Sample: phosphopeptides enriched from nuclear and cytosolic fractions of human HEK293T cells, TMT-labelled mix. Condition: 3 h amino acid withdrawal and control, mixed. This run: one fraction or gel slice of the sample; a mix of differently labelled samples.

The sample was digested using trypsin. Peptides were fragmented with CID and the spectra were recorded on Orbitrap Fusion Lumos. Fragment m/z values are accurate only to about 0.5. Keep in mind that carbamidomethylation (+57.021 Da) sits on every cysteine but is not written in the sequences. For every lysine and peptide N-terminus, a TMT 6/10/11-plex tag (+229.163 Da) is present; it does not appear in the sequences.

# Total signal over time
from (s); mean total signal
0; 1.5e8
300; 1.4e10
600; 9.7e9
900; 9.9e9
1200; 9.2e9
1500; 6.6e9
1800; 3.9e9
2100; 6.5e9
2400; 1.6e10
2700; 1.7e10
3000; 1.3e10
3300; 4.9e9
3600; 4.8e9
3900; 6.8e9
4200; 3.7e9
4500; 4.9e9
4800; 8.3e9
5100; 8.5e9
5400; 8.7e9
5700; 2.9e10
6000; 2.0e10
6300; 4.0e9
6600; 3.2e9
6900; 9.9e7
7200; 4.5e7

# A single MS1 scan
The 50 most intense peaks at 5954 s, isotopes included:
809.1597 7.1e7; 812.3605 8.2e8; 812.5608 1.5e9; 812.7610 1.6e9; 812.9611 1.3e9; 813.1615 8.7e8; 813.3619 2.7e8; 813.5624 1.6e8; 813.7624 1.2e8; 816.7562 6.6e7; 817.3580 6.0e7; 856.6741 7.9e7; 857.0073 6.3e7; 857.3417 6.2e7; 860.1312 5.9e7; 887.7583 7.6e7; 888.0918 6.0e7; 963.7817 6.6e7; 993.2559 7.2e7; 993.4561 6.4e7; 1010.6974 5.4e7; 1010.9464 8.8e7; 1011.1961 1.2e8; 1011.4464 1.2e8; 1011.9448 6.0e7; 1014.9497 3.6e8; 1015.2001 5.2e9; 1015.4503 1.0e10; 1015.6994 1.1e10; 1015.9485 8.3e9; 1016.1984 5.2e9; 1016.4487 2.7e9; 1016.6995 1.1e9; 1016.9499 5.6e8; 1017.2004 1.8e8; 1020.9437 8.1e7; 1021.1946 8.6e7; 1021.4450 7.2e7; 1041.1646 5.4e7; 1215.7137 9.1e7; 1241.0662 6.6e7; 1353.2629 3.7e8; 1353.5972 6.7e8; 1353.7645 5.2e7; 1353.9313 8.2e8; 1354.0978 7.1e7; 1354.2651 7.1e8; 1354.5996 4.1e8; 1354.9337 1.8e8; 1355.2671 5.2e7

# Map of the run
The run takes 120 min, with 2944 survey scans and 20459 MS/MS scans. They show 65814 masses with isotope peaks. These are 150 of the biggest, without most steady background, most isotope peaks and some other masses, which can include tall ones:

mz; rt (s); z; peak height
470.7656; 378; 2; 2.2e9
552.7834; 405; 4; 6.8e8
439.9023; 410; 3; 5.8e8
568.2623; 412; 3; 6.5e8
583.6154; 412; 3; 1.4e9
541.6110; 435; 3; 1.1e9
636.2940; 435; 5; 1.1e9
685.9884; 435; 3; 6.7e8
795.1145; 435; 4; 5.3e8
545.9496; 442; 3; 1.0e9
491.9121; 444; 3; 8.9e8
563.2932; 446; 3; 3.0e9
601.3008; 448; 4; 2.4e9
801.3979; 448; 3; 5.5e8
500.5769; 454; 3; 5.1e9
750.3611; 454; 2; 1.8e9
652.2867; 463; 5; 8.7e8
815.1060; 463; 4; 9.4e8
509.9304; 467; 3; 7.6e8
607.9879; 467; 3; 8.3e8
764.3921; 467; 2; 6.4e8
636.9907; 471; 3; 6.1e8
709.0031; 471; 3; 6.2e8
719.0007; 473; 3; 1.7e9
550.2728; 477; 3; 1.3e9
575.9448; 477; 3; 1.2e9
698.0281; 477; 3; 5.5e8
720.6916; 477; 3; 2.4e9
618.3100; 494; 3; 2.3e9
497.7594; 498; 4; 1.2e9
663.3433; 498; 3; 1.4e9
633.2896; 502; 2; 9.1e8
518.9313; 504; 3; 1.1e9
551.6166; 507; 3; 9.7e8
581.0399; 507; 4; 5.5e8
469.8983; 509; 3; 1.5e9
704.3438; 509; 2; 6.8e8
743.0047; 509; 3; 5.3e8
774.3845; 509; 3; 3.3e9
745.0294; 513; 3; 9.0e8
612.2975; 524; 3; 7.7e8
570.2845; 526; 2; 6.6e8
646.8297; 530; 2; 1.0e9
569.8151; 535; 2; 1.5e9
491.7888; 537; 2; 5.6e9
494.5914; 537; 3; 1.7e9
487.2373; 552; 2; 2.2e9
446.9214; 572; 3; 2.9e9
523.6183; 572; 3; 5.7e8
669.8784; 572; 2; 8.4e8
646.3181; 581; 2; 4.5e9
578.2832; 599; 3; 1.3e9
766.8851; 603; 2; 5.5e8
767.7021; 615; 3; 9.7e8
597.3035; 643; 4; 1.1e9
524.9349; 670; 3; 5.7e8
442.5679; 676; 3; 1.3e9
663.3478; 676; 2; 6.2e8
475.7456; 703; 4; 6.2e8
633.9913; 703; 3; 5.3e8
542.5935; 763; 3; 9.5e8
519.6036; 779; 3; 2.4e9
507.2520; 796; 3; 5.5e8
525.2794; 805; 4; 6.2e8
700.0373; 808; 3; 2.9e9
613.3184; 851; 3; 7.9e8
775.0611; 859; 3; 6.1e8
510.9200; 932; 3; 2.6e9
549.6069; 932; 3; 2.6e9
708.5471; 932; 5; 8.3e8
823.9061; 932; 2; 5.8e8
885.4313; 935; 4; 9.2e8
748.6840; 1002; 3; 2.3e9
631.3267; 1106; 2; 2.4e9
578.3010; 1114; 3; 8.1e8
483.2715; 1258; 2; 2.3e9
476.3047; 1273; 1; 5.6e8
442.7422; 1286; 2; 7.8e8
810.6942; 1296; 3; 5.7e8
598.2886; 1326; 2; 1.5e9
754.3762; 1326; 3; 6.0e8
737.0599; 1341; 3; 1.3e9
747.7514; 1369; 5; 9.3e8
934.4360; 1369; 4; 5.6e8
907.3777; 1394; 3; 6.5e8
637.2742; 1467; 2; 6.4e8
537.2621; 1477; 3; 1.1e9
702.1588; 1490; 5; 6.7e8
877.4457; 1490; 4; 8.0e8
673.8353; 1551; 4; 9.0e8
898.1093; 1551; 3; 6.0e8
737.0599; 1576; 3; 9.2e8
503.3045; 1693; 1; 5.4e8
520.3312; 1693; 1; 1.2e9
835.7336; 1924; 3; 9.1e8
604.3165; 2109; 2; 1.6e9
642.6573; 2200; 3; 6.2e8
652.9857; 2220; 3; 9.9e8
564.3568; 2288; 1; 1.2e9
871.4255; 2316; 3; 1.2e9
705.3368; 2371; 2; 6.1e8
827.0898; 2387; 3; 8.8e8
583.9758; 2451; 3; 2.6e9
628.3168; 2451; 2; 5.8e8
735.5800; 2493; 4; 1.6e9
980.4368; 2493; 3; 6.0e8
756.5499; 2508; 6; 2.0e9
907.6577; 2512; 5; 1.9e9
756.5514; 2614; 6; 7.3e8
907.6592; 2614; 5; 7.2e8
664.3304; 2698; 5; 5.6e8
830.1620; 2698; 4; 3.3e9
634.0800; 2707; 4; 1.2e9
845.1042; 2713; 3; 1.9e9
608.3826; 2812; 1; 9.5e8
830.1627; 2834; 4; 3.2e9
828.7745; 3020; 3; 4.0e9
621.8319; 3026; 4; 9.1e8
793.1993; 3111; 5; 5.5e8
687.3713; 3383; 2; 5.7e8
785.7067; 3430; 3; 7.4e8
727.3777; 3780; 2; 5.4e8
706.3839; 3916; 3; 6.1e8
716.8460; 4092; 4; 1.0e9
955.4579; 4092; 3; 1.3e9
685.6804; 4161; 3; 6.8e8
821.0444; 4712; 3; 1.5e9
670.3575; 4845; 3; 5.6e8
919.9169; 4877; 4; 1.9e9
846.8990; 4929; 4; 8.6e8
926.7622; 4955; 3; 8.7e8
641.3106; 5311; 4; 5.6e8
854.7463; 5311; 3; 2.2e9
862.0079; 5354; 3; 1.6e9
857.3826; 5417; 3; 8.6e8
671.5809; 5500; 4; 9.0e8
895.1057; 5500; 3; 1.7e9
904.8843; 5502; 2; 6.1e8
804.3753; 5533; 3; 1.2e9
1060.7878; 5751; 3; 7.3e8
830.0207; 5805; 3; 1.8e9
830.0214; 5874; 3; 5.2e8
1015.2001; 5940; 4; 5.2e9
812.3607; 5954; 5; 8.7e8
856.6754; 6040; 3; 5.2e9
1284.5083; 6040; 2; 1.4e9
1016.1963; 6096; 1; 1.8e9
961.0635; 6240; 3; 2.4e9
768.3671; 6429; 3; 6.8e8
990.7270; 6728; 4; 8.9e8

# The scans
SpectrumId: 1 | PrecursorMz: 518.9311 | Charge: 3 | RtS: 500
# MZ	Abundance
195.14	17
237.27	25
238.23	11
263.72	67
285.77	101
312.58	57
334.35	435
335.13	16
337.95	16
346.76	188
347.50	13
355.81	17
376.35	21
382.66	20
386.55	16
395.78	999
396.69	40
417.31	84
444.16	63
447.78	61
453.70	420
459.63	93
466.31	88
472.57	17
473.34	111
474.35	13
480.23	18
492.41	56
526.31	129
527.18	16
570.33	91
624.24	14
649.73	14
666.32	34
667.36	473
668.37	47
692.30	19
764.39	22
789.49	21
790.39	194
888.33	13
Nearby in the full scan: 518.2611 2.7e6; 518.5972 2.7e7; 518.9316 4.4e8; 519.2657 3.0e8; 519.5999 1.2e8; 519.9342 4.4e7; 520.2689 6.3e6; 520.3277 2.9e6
Putative IDs: {"RAS[+79.9663]PS[+79.9663]PPPK": "confident, 99%"}
Annotated peaks: y1 = 376.35; y2 = 473.34; y2^2 = 237.27; y3 = 570.33; y3^2 = 285.77; y4 = 667.36; y4^2 = 334.35; y6^2 = 466.31; b5 = 888.33; y6-H3PO4^2 = 417.31; b3-H3PO4 = 526.31; b3-H3PO4^2 = 263.72; b5-H3PO4 = 790.39; b5-H3PO4^2 = 395.78; b6-H3PO4^2 = 444.16; y2 iso1 = 474.35; b3-H3PO4 iso1 = 527.18; y4 iso1 = 668.37

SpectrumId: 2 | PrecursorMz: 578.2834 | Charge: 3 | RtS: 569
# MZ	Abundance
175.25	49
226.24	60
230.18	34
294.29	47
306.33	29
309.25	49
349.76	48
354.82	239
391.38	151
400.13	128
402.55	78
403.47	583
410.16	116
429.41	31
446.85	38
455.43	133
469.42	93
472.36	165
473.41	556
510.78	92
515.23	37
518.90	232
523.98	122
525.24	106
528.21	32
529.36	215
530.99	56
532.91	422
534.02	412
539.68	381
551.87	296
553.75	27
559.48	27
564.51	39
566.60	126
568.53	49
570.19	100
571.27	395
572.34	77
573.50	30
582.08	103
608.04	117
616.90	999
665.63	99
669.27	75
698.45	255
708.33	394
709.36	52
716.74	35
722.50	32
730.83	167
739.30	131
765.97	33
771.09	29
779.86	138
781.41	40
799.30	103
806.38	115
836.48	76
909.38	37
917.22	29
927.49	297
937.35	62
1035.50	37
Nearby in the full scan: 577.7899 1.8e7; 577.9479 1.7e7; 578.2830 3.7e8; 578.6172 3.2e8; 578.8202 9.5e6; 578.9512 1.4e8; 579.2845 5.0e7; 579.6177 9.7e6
Putative IDs: {"ATAPQTQHVS[+79.9663]PMR": "confident, 99%"}
Annotated peaks: y1 = 175.25; y2 = 306.33; y3 = 403.47; y4 = 570.19; y5 = 669.27; y6 = 806.38; y8 = 1035.50; b3 = 473.41; b5 = 698.45; b6^2 = 400.13; b7 = 927.49; b8^2 = 532.91; b12^2 = 779.86; y4-H3PO4 = 472.36; y5-H3PO4 = 571.27; y6-H3PO4^2 = 354.82; y7-H3PO4 = 836.48; y8-H3PO4^2 = 469.42; b6-H2O^2 = 391.38; b8-H2O^2 = 523.98; b10-H3PO4^2 = 616.90; b11-H3PO4^2 = 665.63; b12-H3PO4^2 = 730.83; b3-H2O or b7-H2O^2 = 455.43; y5-H3PO4 iso1 = 572.34

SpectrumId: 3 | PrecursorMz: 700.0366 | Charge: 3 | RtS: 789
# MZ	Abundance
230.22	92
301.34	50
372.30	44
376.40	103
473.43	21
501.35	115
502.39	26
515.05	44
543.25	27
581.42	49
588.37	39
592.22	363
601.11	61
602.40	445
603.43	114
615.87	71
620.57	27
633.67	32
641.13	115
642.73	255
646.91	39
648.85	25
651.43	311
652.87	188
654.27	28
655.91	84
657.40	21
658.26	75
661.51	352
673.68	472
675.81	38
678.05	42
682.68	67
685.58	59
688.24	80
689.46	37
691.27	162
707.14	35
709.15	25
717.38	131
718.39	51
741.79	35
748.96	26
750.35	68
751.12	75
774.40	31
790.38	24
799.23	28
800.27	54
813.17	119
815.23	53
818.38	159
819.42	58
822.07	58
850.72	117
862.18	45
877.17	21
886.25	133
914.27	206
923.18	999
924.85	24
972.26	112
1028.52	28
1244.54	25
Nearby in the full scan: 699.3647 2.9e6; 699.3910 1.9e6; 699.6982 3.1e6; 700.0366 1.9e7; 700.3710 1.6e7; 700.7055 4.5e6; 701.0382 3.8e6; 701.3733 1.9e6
Putative IDs: {"AAESETPGKS[+79.9663]PEK": "confident, 98%"}
Annotated peaks: y1 = 376.40; y3 = 602.40; y6^2 = 592.22; y7^2 = 641.13; y8^2 = 691.27; b1 = 301.34; b2 = 372.30; b3 = 501.35; b4 = 588.37; b5 = 717.38; b6 = 818.38; b12^2 = 862.18; y5-H3PO4^2 = 515.05; y8-H3PO4^2 = 642.73; y9-H3PO4^2 = 707.14; y10-H3PO4^2 = 750.35; y12-H3PO4^2 = 850.72; b12-H3PO4^2 = 813.17; b3 iso1 = 502.39; y3 iso1 = 603.43; b5 iso1 = 718.39; b6 iso1 = 819.42

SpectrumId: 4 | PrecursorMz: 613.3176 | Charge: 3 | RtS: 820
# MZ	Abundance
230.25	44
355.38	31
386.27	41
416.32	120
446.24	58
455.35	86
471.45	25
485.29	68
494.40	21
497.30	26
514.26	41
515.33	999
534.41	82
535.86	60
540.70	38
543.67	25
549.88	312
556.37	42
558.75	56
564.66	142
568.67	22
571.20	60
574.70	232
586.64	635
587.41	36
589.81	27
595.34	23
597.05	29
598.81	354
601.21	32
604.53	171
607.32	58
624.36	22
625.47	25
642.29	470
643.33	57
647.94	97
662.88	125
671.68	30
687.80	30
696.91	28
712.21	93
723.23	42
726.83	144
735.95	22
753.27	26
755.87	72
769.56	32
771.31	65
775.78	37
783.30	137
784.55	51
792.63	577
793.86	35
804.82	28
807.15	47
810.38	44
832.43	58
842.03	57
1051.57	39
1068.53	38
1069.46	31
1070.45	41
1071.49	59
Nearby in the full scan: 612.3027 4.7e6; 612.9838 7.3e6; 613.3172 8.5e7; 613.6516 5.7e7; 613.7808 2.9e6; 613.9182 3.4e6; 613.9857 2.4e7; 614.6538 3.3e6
Putative IDs: {"SES[+79.9663]PKEPEQLR": "confident, 98%"}
Annotated peaks: y3 = 416.32; y5 = 642.29; y6 = 771.31; y6^2 = 386.27; y7^2 = 564.66; y9^2 = 696.91; b2 = 446.24; b5^2 = 534.41; b6^2 = 598.81; b10^2 = 832.43; y8-H2O^2 = 604.53; b3-H3PO4 = 515.33; b5-H3PO4^2 = 485.29; b6-H3PO4^2 = 549.88; b8-H3PO4^2 = 662.88; b9-H3PO4^2 = 726.83; b10-H3PO4^2 = 783.30; b8^2 or y10-H3PO4^2 = 712.21; y5 iso1 = 643.33

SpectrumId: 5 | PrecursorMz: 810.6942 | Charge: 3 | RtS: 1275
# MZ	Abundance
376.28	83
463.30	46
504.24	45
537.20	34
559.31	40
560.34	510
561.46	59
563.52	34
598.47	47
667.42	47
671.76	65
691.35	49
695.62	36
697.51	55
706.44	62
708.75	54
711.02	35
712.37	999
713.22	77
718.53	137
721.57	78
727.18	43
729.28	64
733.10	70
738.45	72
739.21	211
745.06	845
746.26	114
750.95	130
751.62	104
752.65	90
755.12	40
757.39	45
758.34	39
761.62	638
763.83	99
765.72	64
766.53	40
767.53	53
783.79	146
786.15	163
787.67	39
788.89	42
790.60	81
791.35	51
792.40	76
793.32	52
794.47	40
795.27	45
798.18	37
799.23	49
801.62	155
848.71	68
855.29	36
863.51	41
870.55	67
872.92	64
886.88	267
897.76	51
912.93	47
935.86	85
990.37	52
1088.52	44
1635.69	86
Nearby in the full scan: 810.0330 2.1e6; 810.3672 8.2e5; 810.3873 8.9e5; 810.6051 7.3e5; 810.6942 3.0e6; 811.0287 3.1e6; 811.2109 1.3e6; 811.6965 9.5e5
Putative IDs: {"YGLQDS[+79.9663]DEEEEEHPSK": "confident, 99%"}
Annotated peaks: y1 = 376.28; y2 = 463.30; y3 = 560.34; y4 = 697.51; y9^2 = 671.76; y12^2 = 870.55; b3 = 563.52; b4 = 691.35; b7 = 1088.52; b10^2 = 738.45; y11-H3PO4^2 = 763.83; b7-H3PO4 = 990.37; b12-H3PO4 = 1635.69; b13-H3PO4^2 = 886.88; b13^2 or b14-H3PO4^2 = 935.86; y3 iso1 = 561.46

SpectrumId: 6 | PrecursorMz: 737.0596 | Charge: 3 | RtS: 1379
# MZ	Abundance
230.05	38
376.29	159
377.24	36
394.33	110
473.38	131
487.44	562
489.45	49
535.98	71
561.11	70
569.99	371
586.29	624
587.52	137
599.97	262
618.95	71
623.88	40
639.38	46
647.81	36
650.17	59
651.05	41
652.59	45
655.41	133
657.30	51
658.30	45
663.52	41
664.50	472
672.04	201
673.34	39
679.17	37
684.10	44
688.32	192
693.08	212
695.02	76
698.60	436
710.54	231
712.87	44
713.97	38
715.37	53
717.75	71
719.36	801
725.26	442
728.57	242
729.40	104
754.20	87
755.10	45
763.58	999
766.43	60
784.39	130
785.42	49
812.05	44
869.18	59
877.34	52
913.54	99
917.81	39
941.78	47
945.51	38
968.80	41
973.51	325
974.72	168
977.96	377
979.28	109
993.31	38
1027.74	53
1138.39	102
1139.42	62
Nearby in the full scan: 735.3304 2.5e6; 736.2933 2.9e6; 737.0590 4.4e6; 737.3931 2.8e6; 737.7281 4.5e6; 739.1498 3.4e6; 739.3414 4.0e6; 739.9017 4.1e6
Putative IDs: {"KAEGEPQEES[+79.9663]PLK": "confident, 99%"}
Annotated peaks: y1 = 376.29; y2 = 489.45; y3 = 586.29; y8^2 = 618.95; b3^2 = 394.33; b5 = 973.51; b5^2 = 487.44; b6^2 = 535.98; b7^2 = 599.97; b8^2 = 664.50; y5-H3PO4 = 784.39; y6-H3PO4 = 913.54; b10-H3PO4^2 = 763.58; y8-H3PO4^2 or y7^2 = 569.99; y4-H3PO4 or b8-H2O^2 = 655.41; y5-H3PO4 iso1 = 785.42

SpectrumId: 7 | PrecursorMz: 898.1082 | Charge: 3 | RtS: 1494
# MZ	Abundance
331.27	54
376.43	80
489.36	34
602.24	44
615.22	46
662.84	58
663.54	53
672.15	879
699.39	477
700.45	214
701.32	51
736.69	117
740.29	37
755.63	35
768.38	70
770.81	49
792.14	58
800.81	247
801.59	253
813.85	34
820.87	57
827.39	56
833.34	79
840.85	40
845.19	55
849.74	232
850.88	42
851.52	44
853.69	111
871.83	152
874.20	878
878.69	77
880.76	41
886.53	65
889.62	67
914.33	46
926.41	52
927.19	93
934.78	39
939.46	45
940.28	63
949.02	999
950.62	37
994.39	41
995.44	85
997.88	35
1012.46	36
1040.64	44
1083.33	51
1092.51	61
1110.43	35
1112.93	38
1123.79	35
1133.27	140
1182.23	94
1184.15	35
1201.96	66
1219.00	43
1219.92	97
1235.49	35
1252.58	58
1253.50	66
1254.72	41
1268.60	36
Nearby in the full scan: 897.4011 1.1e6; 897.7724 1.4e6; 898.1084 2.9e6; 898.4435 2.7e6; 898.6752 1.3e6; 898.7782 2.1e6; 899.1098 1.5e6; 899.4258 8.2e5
Putative IDs: {"TPSPKEEDEEPES[+79.9663]PPEK": "confident, 99%"}
Annotated peaks: y1 = 376.43; y4 = 699.39; y6 = 995.44; y7 = 1092.51; y15^2 = 1133.27; b1 = 331.27; b8^2 = 672.15; b9^2 = 736.69; b10^2 = 800.81; b11^2 = 849.74; y5-H3PO4 = 768.38; y7-H3PO4 = 994.39; y9-H3PO4 = 1252.58; y14-H3PO4^2 = 1040.64; y12-H2O^2 or y12-NH3^2 = 853.69; y4 iso1 = 700.45

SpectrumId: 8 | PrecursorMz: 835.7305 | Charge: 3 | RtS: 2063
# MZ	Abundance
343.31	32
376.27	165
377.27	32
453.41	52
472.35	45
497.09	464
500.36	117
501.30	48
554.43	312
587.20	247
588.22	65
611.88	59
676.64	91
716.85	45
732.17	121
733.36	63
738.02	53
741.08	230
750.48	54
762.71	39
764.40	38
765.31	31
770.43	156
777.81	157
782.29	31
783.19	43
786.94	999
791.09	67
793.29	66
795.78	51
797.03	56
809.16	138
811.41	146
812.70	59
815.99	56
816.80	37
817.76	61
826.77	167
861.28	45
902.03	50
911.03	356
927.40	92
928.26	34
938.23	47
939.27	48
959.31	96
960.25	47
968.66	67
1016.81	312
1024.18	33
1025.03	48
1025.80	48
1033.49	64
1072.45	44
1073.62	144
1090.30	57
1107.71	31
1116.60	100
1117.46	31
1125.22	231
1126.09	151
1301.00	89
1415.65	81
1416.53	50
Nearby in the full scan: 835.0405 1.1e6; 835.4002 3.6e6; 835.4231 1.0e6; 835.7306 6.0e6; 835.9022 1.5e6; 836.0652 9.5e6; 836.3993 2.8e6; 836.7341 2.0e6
Putative IDs: {"IEDVGS[+79.9663]DEEDDSGKDK": "confident, 99%"}
Annotated peaks: y1 = 376.27; y4^2 = 453.41; y5^2 = 497.09; y6 = 1107.71; y6^2 = 554.43; y7^2 = 611.88; y8^2 = 676.64; y9^2 = 741.08; b1 = 343.31; b2 = 472.35; b3 = 587.20; y14-H3PO4^2 = 968.66; b7-H3PO4 = 927.40; b11-H3PO4 = 1415.65; b14-H3PO4^2 = 959.31; b15-H3PO4^2 = 1016.81; y1 iso1 = 377.27; b3 iso1 = 588.22; b7-H3PO4 iso1 = 928.26; b11-H3PO4 iso1 = 1416.53

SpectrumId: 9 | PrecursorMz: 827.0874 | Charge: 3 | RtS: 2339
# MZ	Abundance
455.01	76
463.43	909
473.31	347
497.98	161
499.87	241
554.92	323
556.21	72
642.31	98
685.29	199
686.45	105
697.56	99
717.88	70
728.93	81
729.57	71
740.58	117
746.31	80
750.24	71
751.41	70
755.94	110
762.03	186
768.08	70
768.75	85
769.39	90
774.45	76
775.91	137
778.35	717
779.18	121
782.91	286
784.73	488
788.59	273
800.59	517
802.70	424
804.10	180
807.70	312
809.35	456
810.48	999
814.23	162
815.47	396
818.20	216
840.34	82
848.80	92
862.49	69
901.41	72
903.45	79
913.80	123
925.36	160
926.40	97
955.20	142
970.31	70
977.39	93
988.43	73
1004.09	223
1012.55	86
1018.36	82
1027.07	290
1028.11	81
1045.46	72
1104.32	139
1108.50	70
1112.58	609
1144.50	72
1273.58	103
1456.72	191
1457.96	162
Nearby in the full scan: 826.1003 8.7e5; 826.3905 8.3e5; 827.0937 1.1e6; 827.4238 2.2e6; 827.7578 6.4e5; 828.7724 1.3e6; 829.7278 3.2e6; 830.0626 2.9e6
Putative IDs: {"VNLEESSGVENS[+79.9663]PAGARPK": "confident, 99%"}
Annotated peaks: y2 = 473.31; y7 = 925.36; y7^2 = 463.43; y12^2 = 746.31; b3 = 556.21; b4 = 685.29; b5 = 814.23; b6 = 901.41; b7 = 988.43; b8 = 1045.46; b9 = 1144.50; b10 = 1273.58; b12^2 = 778.35; b17^2 = 1004.09; y6-H2O = 810.48; y9-H3PO4 = 1108.50; y9-H3PO4^2 = 554.92; y12-H3PO4^2 = 697.56; y14-H3PO4^2 = 784.73; y15-H3PO4^2 = 848.80; y18-H3PO4^2 = 1027.07; b12-H3PO4^2 = 728.93; b12-H2O^2 = 768.75; b17-H3PO4^2 = 955.20; y12^3 or y8-H3PO4^2 = 497.98; b4 iso1 = 686.45; y7 iso1 = 926.40

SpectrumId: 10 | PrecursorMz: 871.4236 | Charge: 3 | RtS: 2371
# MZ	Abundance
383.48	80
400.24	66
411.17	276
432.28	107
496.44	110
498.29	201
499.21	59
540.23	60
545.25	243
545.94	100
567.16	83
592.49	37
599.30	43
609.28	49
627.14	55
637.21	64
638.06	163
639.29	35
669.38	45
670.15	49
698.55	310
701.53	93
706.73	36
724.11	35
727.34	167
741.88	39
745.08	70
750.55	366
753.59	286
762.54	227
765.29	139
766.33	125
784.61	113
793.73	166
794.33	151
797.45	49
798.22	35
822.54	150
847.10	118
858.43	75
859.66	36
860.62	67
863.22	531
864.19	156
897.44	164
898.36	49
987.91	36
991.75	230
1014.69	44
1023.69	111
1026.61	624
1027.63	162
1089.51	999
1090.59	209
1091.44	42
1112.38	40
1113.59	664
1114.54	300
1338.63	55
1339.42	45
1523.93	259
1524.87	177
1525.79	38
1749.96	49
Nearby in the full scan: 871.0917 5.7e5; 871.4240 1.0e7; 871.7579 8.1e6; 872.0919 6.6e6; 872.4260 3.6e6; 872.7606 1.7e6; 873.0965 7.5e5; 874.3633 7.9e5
Putative IDs: {"LQQGAGLESPQGQPEPGAAS[+79.9663]PQR": "confident, 99%"}
Annotated peaks: y3 = 400.24; y4 = 567.16; y8 = 863.22; y8^2 = 432.28; y10 = 1089.51; y10^2 = 545.25; y11^2 = 609.28; y14^2 = 750.55; y15^2 = 793.73; y16^2 = 858.43; b3 = 599.30; b5 = 727.34; b7 = 897.44; b8 = 1026.61; b9 = 1113.59; b11 = 1338.63; b11^2 = 670.15; b12^2 = 698.55; b13 = 1523.93; b13^2 = 762.54; b15 = 1749.96; b18^2 = 987.91; b19^2 = 1023.69; y5-H3PO4 = 540.23; y8-H3PO4 = 765.29; y15-H3PO4^2 = 745.08; b13-H2O^2 = 753.59; b19-H2O^2 = 1014.69; y12^2 or y5 = 638.06; y14-H3PO4^2 or y13^2 = 701.53; b6 or y15-H2O^2 = 784.61; y8 iso1 = 864.19; b7 iso1 = 898.36; b8 iso1 = 1027.63; y10 iso1 = 1090.59; b9 iso1 = 1114.54; b13 iso1 = 1524.87

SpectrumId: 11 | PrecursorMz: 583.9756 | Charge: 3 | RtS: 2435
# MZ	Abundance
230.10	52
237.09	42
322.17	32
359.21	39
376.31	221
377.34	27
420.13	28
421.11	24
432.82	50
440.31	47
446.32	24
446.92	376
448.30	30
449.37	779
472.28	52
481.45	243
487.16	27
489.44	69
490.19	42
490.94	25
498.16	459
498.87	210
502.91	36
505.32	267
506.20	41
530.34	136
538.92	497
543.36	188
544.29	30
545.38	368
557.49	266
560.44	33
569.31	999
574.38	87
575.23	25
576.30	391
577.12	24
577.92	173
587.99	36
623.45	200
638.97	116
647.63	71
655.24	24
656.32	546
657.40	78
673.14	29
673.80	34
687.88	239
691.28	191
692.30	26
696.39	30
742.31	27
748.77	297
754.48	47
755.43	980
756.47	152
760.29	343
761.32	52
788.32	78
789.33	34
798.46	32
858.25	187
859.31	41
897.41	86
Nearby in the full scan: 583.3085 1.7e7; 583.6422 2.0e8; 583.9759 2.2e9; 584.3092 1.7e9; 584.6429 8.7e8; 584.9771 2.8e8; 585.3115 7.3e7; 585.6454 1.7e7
Putative IDs: {"EIAIVHS[+79.9663]DAEK": "confident, 99%"}
Annotated peaks: y1 = 376.31; y2 = 505.32; y3 = 576.30; y4 = 691.28; y5 = 858.25; y6^2 = 498.16; y10^2 = 696.39; b2 = 472.28; b3 = 543.36; b4 = 656.32; b5 = 755.43; b6^2 = 446.92; b7^2 = 530.34; b9^2 = 623.45; y6-H3PO4 = 897.41; y6-H3PO4^2 = 449.37; b7-H3PO4^2 = 481.45; b8-H3PO4^2 = 538.92; b9-H3PO4^2 = 574.38; b10-H3PO4^2 = 638.97; parent-H2O^3 = 577.92; y1 iso1 = 377.34; y2 iso1 = 506.20; b3 iso1 = 544.29; y3 iso1 = 577.12; b4 iso1 = 657.40; y4 iso1 = 692.30; b5 iso1 = 756.47; y5 iso1 = 859.31

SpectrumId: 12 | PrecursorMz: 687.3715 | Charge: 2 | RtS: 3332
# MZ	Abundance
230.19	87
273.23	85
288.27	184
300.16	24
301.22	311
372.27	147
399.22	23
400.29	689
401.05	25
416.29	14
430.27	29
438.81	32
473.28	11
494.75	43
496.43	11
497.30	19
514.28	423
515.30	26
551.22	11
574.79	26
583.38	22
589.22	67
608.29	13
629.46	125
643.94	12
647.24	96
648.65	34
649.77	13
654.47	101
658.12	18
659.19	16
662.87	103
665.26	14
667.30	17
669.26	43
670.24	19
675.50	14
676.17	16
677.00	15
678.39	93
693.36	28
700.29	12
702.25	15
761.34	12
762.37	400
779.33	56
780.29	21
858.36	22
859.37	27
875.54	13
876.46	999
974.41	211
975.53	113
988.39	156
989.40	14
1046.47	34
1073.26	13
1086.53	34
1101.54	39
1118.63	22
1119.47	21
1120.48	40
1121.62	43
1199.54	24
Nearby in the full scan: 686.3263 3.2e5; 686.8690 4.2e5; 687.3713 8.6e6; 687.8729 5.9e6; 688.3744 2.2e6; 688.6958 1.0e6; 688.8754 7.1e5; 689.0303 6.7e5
Putative IDs: {"AVPPVS[+79.9663]PELR": "confident, 99%"}
Annotated peaks: y2 = 288.27; y4 = 514.28; y8 = 974.41; b1 = 301.22; b2 = 400.29; b5 = 693.36; b8 = 1086.53; b9 = 1199.54; y3-H2O = 399.22; y5-H3PO4 = 583.38; y7-H3PO4 = 779.33; y7-H2O = 859.37; y8-H3PO4 = 876.46; y8-H3PO4^2 = 438.81; b9-H3PO4 = 1101.54; a1 = 273.23; a2 = 372.27; b6-H3PO4 or y6-H2O = 762.37; parent-H2O^2 = 678.39; y4 iso1 = 515.30

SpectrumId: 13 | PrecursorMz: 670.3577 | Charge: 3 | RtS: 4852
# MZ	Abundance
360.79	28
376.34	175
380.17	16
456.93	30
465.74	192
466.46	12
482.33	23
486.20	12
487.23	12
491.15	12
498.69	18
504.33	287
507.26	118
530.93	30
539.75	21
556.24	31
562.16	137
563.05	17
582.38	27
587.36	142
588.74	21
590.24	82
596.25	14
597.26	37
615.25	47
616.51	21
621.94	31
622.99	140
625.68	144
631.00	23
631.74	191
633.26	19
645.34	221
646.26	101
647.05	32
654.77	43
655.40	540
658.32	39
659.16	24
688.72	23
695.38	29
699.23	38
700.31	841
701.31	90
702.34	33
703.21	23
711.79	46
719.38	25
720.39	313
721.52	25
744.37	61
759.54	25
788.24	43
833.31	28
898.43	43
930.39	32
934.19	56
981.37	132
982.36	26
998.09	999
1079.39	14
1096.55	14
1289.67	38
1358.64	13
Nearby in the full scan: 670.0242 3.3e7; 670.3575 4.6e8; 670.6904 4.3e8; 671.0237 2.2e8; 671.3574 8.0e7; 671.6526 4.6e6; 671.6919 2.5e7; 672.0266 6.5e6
Putative IDs: {"DEILPTT[+79.9663]PISEQK": "confident, 99%"}
Annotated peaks: y1 = 376.34; y2 = 504.33; y4 = 720.39; y4^2 = 360.79; y6 = 930.39; y6^2 = 465.74; y7^2 = 556.24; y9^2 = 655.40; y10^2 = 711.79; b3 = 587.36; b4 = 700.31; b6 = 898.43; b8^2 = 588.74; b9 = 1289.67; b9^2 = 645.34; y7-H3PO4^2 = 507.26; y11-H3PO4^2 = 719.38; b8-H3PO4^2 = 539.75; b11-H2O^2 = 744.37; b4 iso1 = 701.31; y4 iso1 = 721.52

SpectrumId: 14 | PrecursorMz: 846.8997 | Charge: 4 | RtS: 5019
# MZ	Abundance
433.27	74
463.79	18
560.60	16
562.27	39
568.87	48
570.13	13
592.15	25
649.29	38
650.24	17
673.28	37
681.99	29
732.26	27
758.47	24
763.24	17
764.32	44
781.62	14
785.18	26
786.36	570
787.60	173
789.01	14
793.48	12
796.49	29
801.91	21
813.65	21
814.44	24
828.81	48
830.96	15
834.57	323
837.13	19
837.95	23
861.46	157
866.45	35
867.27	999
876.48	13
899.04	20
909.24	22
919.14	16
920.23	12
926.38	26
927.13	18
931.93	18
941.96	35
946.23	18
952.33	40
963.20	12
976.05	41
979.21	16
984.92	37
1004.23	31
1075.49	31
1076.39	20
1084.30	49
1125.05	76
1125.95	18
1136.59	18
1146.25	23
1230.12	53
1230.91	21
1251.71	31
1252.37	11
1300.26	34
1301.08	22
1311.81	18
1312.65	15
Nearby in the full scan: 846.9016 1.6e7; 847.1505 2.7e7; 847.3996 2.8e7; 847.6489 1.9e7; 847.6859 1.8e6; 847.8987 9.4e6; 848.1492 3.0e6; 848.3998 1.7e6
Putative IDs: {"TGDLGIPPNPEDRS[+79.9663]PS[+79.9663]PEPIYNSEGK": "confident, 99%"}
Annotated peaks: y2 = 433.27; y3 = 562.27; y4 = 649.29; y8^2 = 568.87; y20^3 = 867.27; b5 = 673.28; b6 = 786.36; b20^2 = 1230.12; y19^3 or y20-H3PO4^3 = 834.57; y20-NH3^3 or y20-H2O^3 = 861.46; y4 iso1 = 650.24

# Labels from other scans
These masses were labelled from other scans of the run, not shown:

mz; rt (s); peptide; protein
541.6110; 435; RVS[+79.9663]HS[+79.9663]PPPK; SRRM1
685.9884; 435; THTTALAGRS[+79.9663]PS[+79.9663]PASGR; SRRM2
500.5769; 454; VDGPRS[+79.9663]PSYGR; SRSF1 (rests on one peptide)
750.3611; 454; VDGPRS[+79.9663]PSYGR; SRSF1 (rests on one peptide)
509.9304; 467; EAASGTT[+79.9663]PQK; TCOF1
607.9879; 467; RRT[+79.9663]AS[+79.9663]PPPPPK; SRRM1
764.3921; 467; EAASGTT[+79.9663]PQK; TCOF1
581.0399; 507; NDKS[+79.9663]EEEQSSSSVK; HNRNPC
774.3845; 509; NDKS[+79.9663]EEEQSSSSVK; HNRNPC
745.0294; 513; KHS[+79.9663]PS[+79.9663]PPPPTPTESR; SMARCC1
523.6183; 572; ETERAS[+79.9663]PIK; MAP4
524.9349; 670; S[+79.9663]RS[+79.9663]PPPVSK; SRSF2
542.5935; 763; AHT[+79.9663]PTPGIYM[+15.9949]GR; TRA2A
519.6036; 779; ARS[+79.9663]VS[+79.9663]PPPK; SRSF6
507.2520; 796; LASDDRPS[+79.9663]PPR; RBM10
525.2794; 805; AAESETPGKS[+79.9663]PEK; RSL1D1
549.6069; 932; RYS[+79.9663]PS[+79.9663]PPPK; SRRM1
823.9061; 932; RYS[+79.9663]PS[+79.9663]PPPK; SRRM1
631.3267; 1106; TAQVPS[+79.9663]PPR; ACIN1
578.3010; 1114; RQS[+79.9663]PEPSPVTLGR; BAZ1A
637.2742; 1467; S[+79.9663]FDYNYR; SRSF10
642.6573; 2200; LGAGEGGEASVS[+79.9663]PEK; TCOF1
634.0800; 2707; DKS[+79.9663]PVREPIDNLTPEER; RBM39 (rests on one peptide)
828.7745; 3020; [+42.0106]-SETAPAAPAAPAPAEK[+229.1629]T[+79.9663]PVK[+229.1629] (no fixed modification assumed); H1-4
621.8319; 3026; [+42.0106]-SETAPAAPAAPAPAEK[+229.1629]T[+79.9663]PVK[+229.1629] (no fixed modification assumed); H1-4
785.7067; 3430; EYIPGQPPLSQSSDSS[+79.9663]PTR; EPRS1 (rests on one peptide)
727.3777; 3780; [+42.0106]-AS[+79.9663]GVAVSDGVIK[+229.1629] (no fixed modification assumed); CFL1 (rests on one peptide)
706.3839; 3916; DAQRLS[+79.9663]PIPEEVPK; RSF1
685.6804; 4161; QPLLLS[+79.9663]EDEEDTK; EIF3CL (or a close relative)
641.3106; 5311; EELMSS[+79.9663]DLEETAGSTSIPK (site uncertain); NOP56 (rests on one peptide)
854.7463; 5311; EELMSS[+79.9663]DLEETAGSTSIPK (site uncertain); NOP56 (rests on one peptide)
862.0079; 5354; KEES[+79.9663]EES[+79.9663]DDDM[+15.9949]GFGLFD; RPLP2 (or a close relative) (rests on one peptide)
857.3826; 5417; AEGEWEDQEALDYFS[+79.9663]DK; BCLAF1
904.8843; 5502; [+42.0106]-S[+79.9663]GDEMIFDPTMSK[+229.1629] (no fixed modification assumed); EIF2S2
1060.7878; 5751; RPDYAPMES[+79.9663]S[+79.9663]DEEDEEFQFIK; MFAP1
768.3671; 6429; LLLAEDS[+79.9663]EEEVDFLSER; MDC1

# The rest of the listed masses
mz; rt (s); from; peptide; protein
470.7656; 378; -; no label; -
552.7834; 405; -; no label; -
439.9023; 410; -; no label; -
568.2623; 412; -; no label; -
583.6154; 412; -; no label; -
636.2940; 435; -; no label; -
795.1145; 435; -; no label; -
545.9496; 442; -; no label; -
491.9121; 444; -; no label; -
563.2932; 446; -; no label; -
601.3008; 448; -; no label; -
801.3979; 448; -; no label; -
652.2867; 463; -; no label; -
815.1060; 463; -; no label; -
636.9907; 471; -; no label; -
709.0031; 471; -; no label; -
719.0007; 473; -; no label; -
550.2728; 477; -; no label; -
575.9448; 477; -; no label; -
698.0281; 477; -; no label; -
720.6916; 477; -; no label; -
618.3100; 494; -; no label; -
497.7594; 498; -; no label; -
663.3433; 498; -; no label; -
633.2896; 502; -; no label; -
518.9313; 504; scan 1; RAS[+79.9663]PS[+79.9663]PPPK; SRRM1
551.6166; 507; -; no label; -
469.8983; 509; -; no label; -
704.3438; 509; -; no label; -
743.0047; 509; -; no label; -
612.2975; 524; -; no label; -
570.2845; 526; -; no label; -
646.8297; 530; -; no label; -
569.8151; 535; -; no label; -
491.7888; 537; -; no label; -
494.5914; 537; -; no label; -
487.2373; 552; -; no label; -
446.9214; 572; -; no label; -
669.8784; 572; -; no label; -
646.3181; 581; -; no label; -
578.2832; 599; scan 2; ATAPQTQHVS[+79.9663]PMR; EEF1D
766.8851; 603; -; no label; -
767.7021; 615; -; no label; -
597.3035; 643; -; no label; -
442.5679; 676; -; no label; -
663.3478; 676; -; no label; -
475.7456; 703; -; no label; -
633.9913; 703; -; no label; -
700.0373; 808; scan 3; AAESETPGKS[+79.9663]PEK; RSL1D1
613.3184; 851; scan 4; SES[+79.9663]PKEPEQLR; HNRNPA1 (or a close relative)
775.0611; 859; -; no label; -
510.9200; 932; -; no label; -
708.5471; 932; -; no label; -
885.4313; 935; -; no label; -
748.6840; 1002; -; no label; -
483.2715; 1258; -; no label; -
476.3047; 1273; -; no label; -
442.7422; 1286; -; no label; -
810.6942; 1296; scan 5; YGLQDS[+79.9663]DEEEEEHPSK; NUP98
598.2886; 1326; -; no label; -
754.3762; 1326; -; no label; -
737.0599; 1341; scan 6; KAEGEPQEES[+79.9663]PLK; BCLAF1
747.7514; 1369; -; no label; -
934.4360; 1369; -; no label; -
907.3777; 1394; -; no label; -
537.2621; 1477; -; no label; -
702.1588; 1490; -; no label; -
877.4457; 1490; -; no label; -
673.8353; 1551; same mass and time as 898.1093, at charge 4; TPSPKEEDEEPES[+79.9663]PPEK; NUCKS1
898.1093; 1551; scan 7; TPSPKEEDEEPES[+79.9663]PPEK; NUCKS1
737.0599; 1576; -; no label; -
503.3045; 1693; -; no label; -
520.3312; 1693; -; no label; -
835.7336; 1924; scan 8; IEDVGS[+79.9663]DEEDDSGKDK; HSP90AB1 (or a close relative)
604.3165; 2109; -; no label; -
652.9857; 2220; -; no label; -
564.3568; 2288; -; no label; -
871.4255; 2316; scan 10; LQQGAGLESPQGQPEPGAAS[+79.9663]PQR; CCDC86
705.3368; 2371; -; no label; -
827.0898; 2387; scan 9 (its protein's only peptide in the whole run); VNLEESSGVENS[+79.9663]PAGARPK; SCFD1 (rests on one peptide)
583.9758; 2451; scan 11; EIAIVHS[+79.9663]DAEK; PNN
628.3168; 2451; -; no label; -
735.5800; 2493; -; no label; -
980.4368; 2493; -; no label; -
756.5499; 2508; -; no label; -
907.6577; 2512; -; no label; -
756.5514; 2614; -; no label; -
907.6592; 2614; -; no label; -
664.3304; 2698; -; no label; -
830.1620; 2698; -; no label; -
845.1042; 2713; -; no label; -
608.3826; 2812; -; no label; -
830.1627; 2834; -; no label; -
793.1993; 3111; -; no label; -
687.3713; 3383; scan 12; AVPPVS[+79.9663]PELR; CHAMP1
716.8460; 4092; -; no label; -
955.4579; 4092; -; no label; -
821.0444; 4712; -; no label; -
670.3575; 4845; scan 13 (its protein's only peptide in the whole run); DEILPTT[+79.9663]PISEQK; RPS3 (rests on one peptide)
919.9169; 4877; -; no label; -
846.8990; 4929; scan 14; TGDLGIPPNPEDRS[+79.9663]PS[+79.9663]PEPIYNSEGK; SF1 (or a close relative)
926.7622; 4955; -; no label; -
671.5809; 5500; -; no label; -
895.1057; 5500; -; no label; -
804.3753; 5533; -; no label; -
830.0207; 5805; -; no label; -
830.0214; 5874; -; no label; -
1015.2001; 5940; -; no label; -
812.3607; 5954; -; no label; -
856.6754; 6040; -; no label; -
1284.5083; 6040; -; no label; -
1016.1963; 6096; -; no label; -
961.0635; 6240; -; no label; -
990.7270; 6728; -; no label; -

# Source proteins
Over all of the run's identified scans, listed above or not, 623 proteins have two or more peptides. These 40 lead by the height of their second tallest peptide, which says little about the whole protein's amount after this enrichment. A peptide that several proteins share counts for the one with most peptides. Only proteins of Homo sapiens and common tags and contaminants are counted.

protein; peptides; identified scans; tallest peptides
Bcl-2-associated transcription factor 1 (BCLAF1, Q9NYF8); 16; 33; 1.9e9 1.3e9 1.3e9
Histone H1.4 (H1-4, P10412); 2; 12; 4.0e9 1.2e9
Serine/arginine repetitive matrix protein 1 (SRRM1, Q8IYB3); 20; 42; 1.1e9 1.1e9 8.3e8
Mediator of DNA damage checkpoint protein 1 (MDC1, Q14676); 21; 56; 6.8e8 6.2e8 3.9e8
Treacle protein (TCOF1, Q13428); 6; 12; 7.6e8 6.2e8 1.6e8
Nuclear ubiquitous casein and cyclin-dependent kinase substrate 1 (NUCKS1, Q9H1E3); 19; 39; 2.4e9 6.0e8 4.6e8
Serine/arginine-rich splicing factor 6 (SRSF6, Q13247); 2; 4; 2.4e9 4.4e8
Apoptotic chromatin condensation inducer in the nucleus (ACIN1, Q9UKV3); 6; 8; 2.4e9 4.1e8 3.8e7
Serine/arginine repetitive matrix protein 2 (SRRM2, Q9UQ35); 57; 116; 6.7e8 3.7e8 2.7e8
RNA-binding motif protein, X chromosome (RBMX, P38159); 7; 11; 3.1e8 2.9e8 1.4e7
Microfibrillar-associated protein 1 (MFAP1, P55081); 7; 14; 7.3e8 2.6e8 2.8e7
Nuclear pore complex protein Nup98-Nup96 (NUP98, P52948); 6; 8; 5.7e8 2.6e8 1.4e7
Splicing factor 3B subunit 1 (SF3B1, O75533); 12; 21; 2.9e8 2.4e8 1.5e8
17S U2 SnRNP complex component HTATSF1 (HTATSF1, O43719); 6; 9; 4.5e8 2.1e8 1.8e7
Elongation factor 1-delta (EEF1D, P29692); 7; 19; 1.3e9 1.9e8 7.8e7
Prostaglandin E synthase 3 (PTGES3, Q15185); 9; 28; 2.6e8 1.8e8 2.7e7
Thyroid hormone receptor-associated protein 3 (THRAP3, Q9Y2W1); 10; 17; 3.9e8 1.7e8 3.9e7
Remodeling and spacing factor 1 (RSF1, Q96T23); 10; 12; 6.1e8 1.5e8 5.6e6
Histone acetyltransferase KAT7 (KAT7, O95251); 2; 3; 1.5e8 1.4e8
Periphilin-1 (PPHLN1, Q8NEY8); 3; 4; 4.1e8 1.1e8 3.0e7
Eukaryotic translation initiation factor 5B (EIF5B, O60841); 8; 15; 1.0e8 9.7e7 6.1e7
Transformer-2 protein homolog alpha (TRA2A, Q13595); 5; 7; 9.5e8 9.7e7 3.5e7
Septin-2 (SEPTIN2, Q15019); 2; 6; 1.3e8 9.7e7
Cytoplasmic dynein 1 light intermediate chain 1 (DYNC1LI1, Q9Y6G9); 4; 7; 1.5e8 9.5e7 3.8e7
Sister chromatid cohesion protein PDS5 homolog B (PDS5B, Q9NTI5); 5; 14; 2.4e8 9.2e7 4.5e6
Zinc finger C3HC-type protein 1 (ZC3HC1, Q86WB0); 7; 12; 2.2e8 8.9e7 4.0e7
Cyclin-dependent kinase 11A (CDK11A, Q9UQ88) (or a close relative); 3; 7; 4.6e8 8.5e7 1.2e7
Chromosome alignment-maintaining phosphoprotein 1 (CHAMP1, Q96JM3); 7; 15; 5.7e8 8.1e7 6.7e7
TBC1 domain family member 10B (TBC1D10B, Q4KMP7); 3; 6; 1.1e8 7.9e7 3.7e7
DNA topoisomerase 2-alpha (TOP2A, P11388); 11; 23; 1.4e8 7.7e7 5.3e7
Wings apart-like protein homolog (WAPL, Q7Z5K2); 2; 4; 1.8e8 7.4e7
Microtubule-associated protein 4 (MAP4, P27816); 7; 11; 5.7e8 7.3e7 6.9e7
Zinc finger protein 148 (ZNF148, Q9UQR1); 5; 8; 1.0e8 7.3e7 3.2e7
Transcription intermediary factor 1-beta (TRIM28, Q13263); 10; 20; 4.0e8 7.1e7 3.0e7
Heat shock protein HSP 90-beta (HSP90AB1, P08238); 6; 13; 9.1e8 7.1e7 2.4e7
Nucleophosmin (NPM1, P06748); 8; 54; 1.3e9 7.0e7 4.8e7
DNA topoisomerase 2-beta (TOP2B, Q02880); 11; 33; 1.5e8 7.0e7 4.7e7
Peptidyl-prolyl cis-trans isomerase G (PPIG, Q13427); 8; 11; 2.6e8 6.5e7 5.3e7
cAMP-dependent protein kinase type I-alpha regulatory subunit (PRKAR1A, P10644); 2; 3; 2.0e8 6.5e7
Serrate RNA effector molecule homolog (SRRT, Q9BXP5); 3; 4; 3.3e8 6.4e7 4.7e6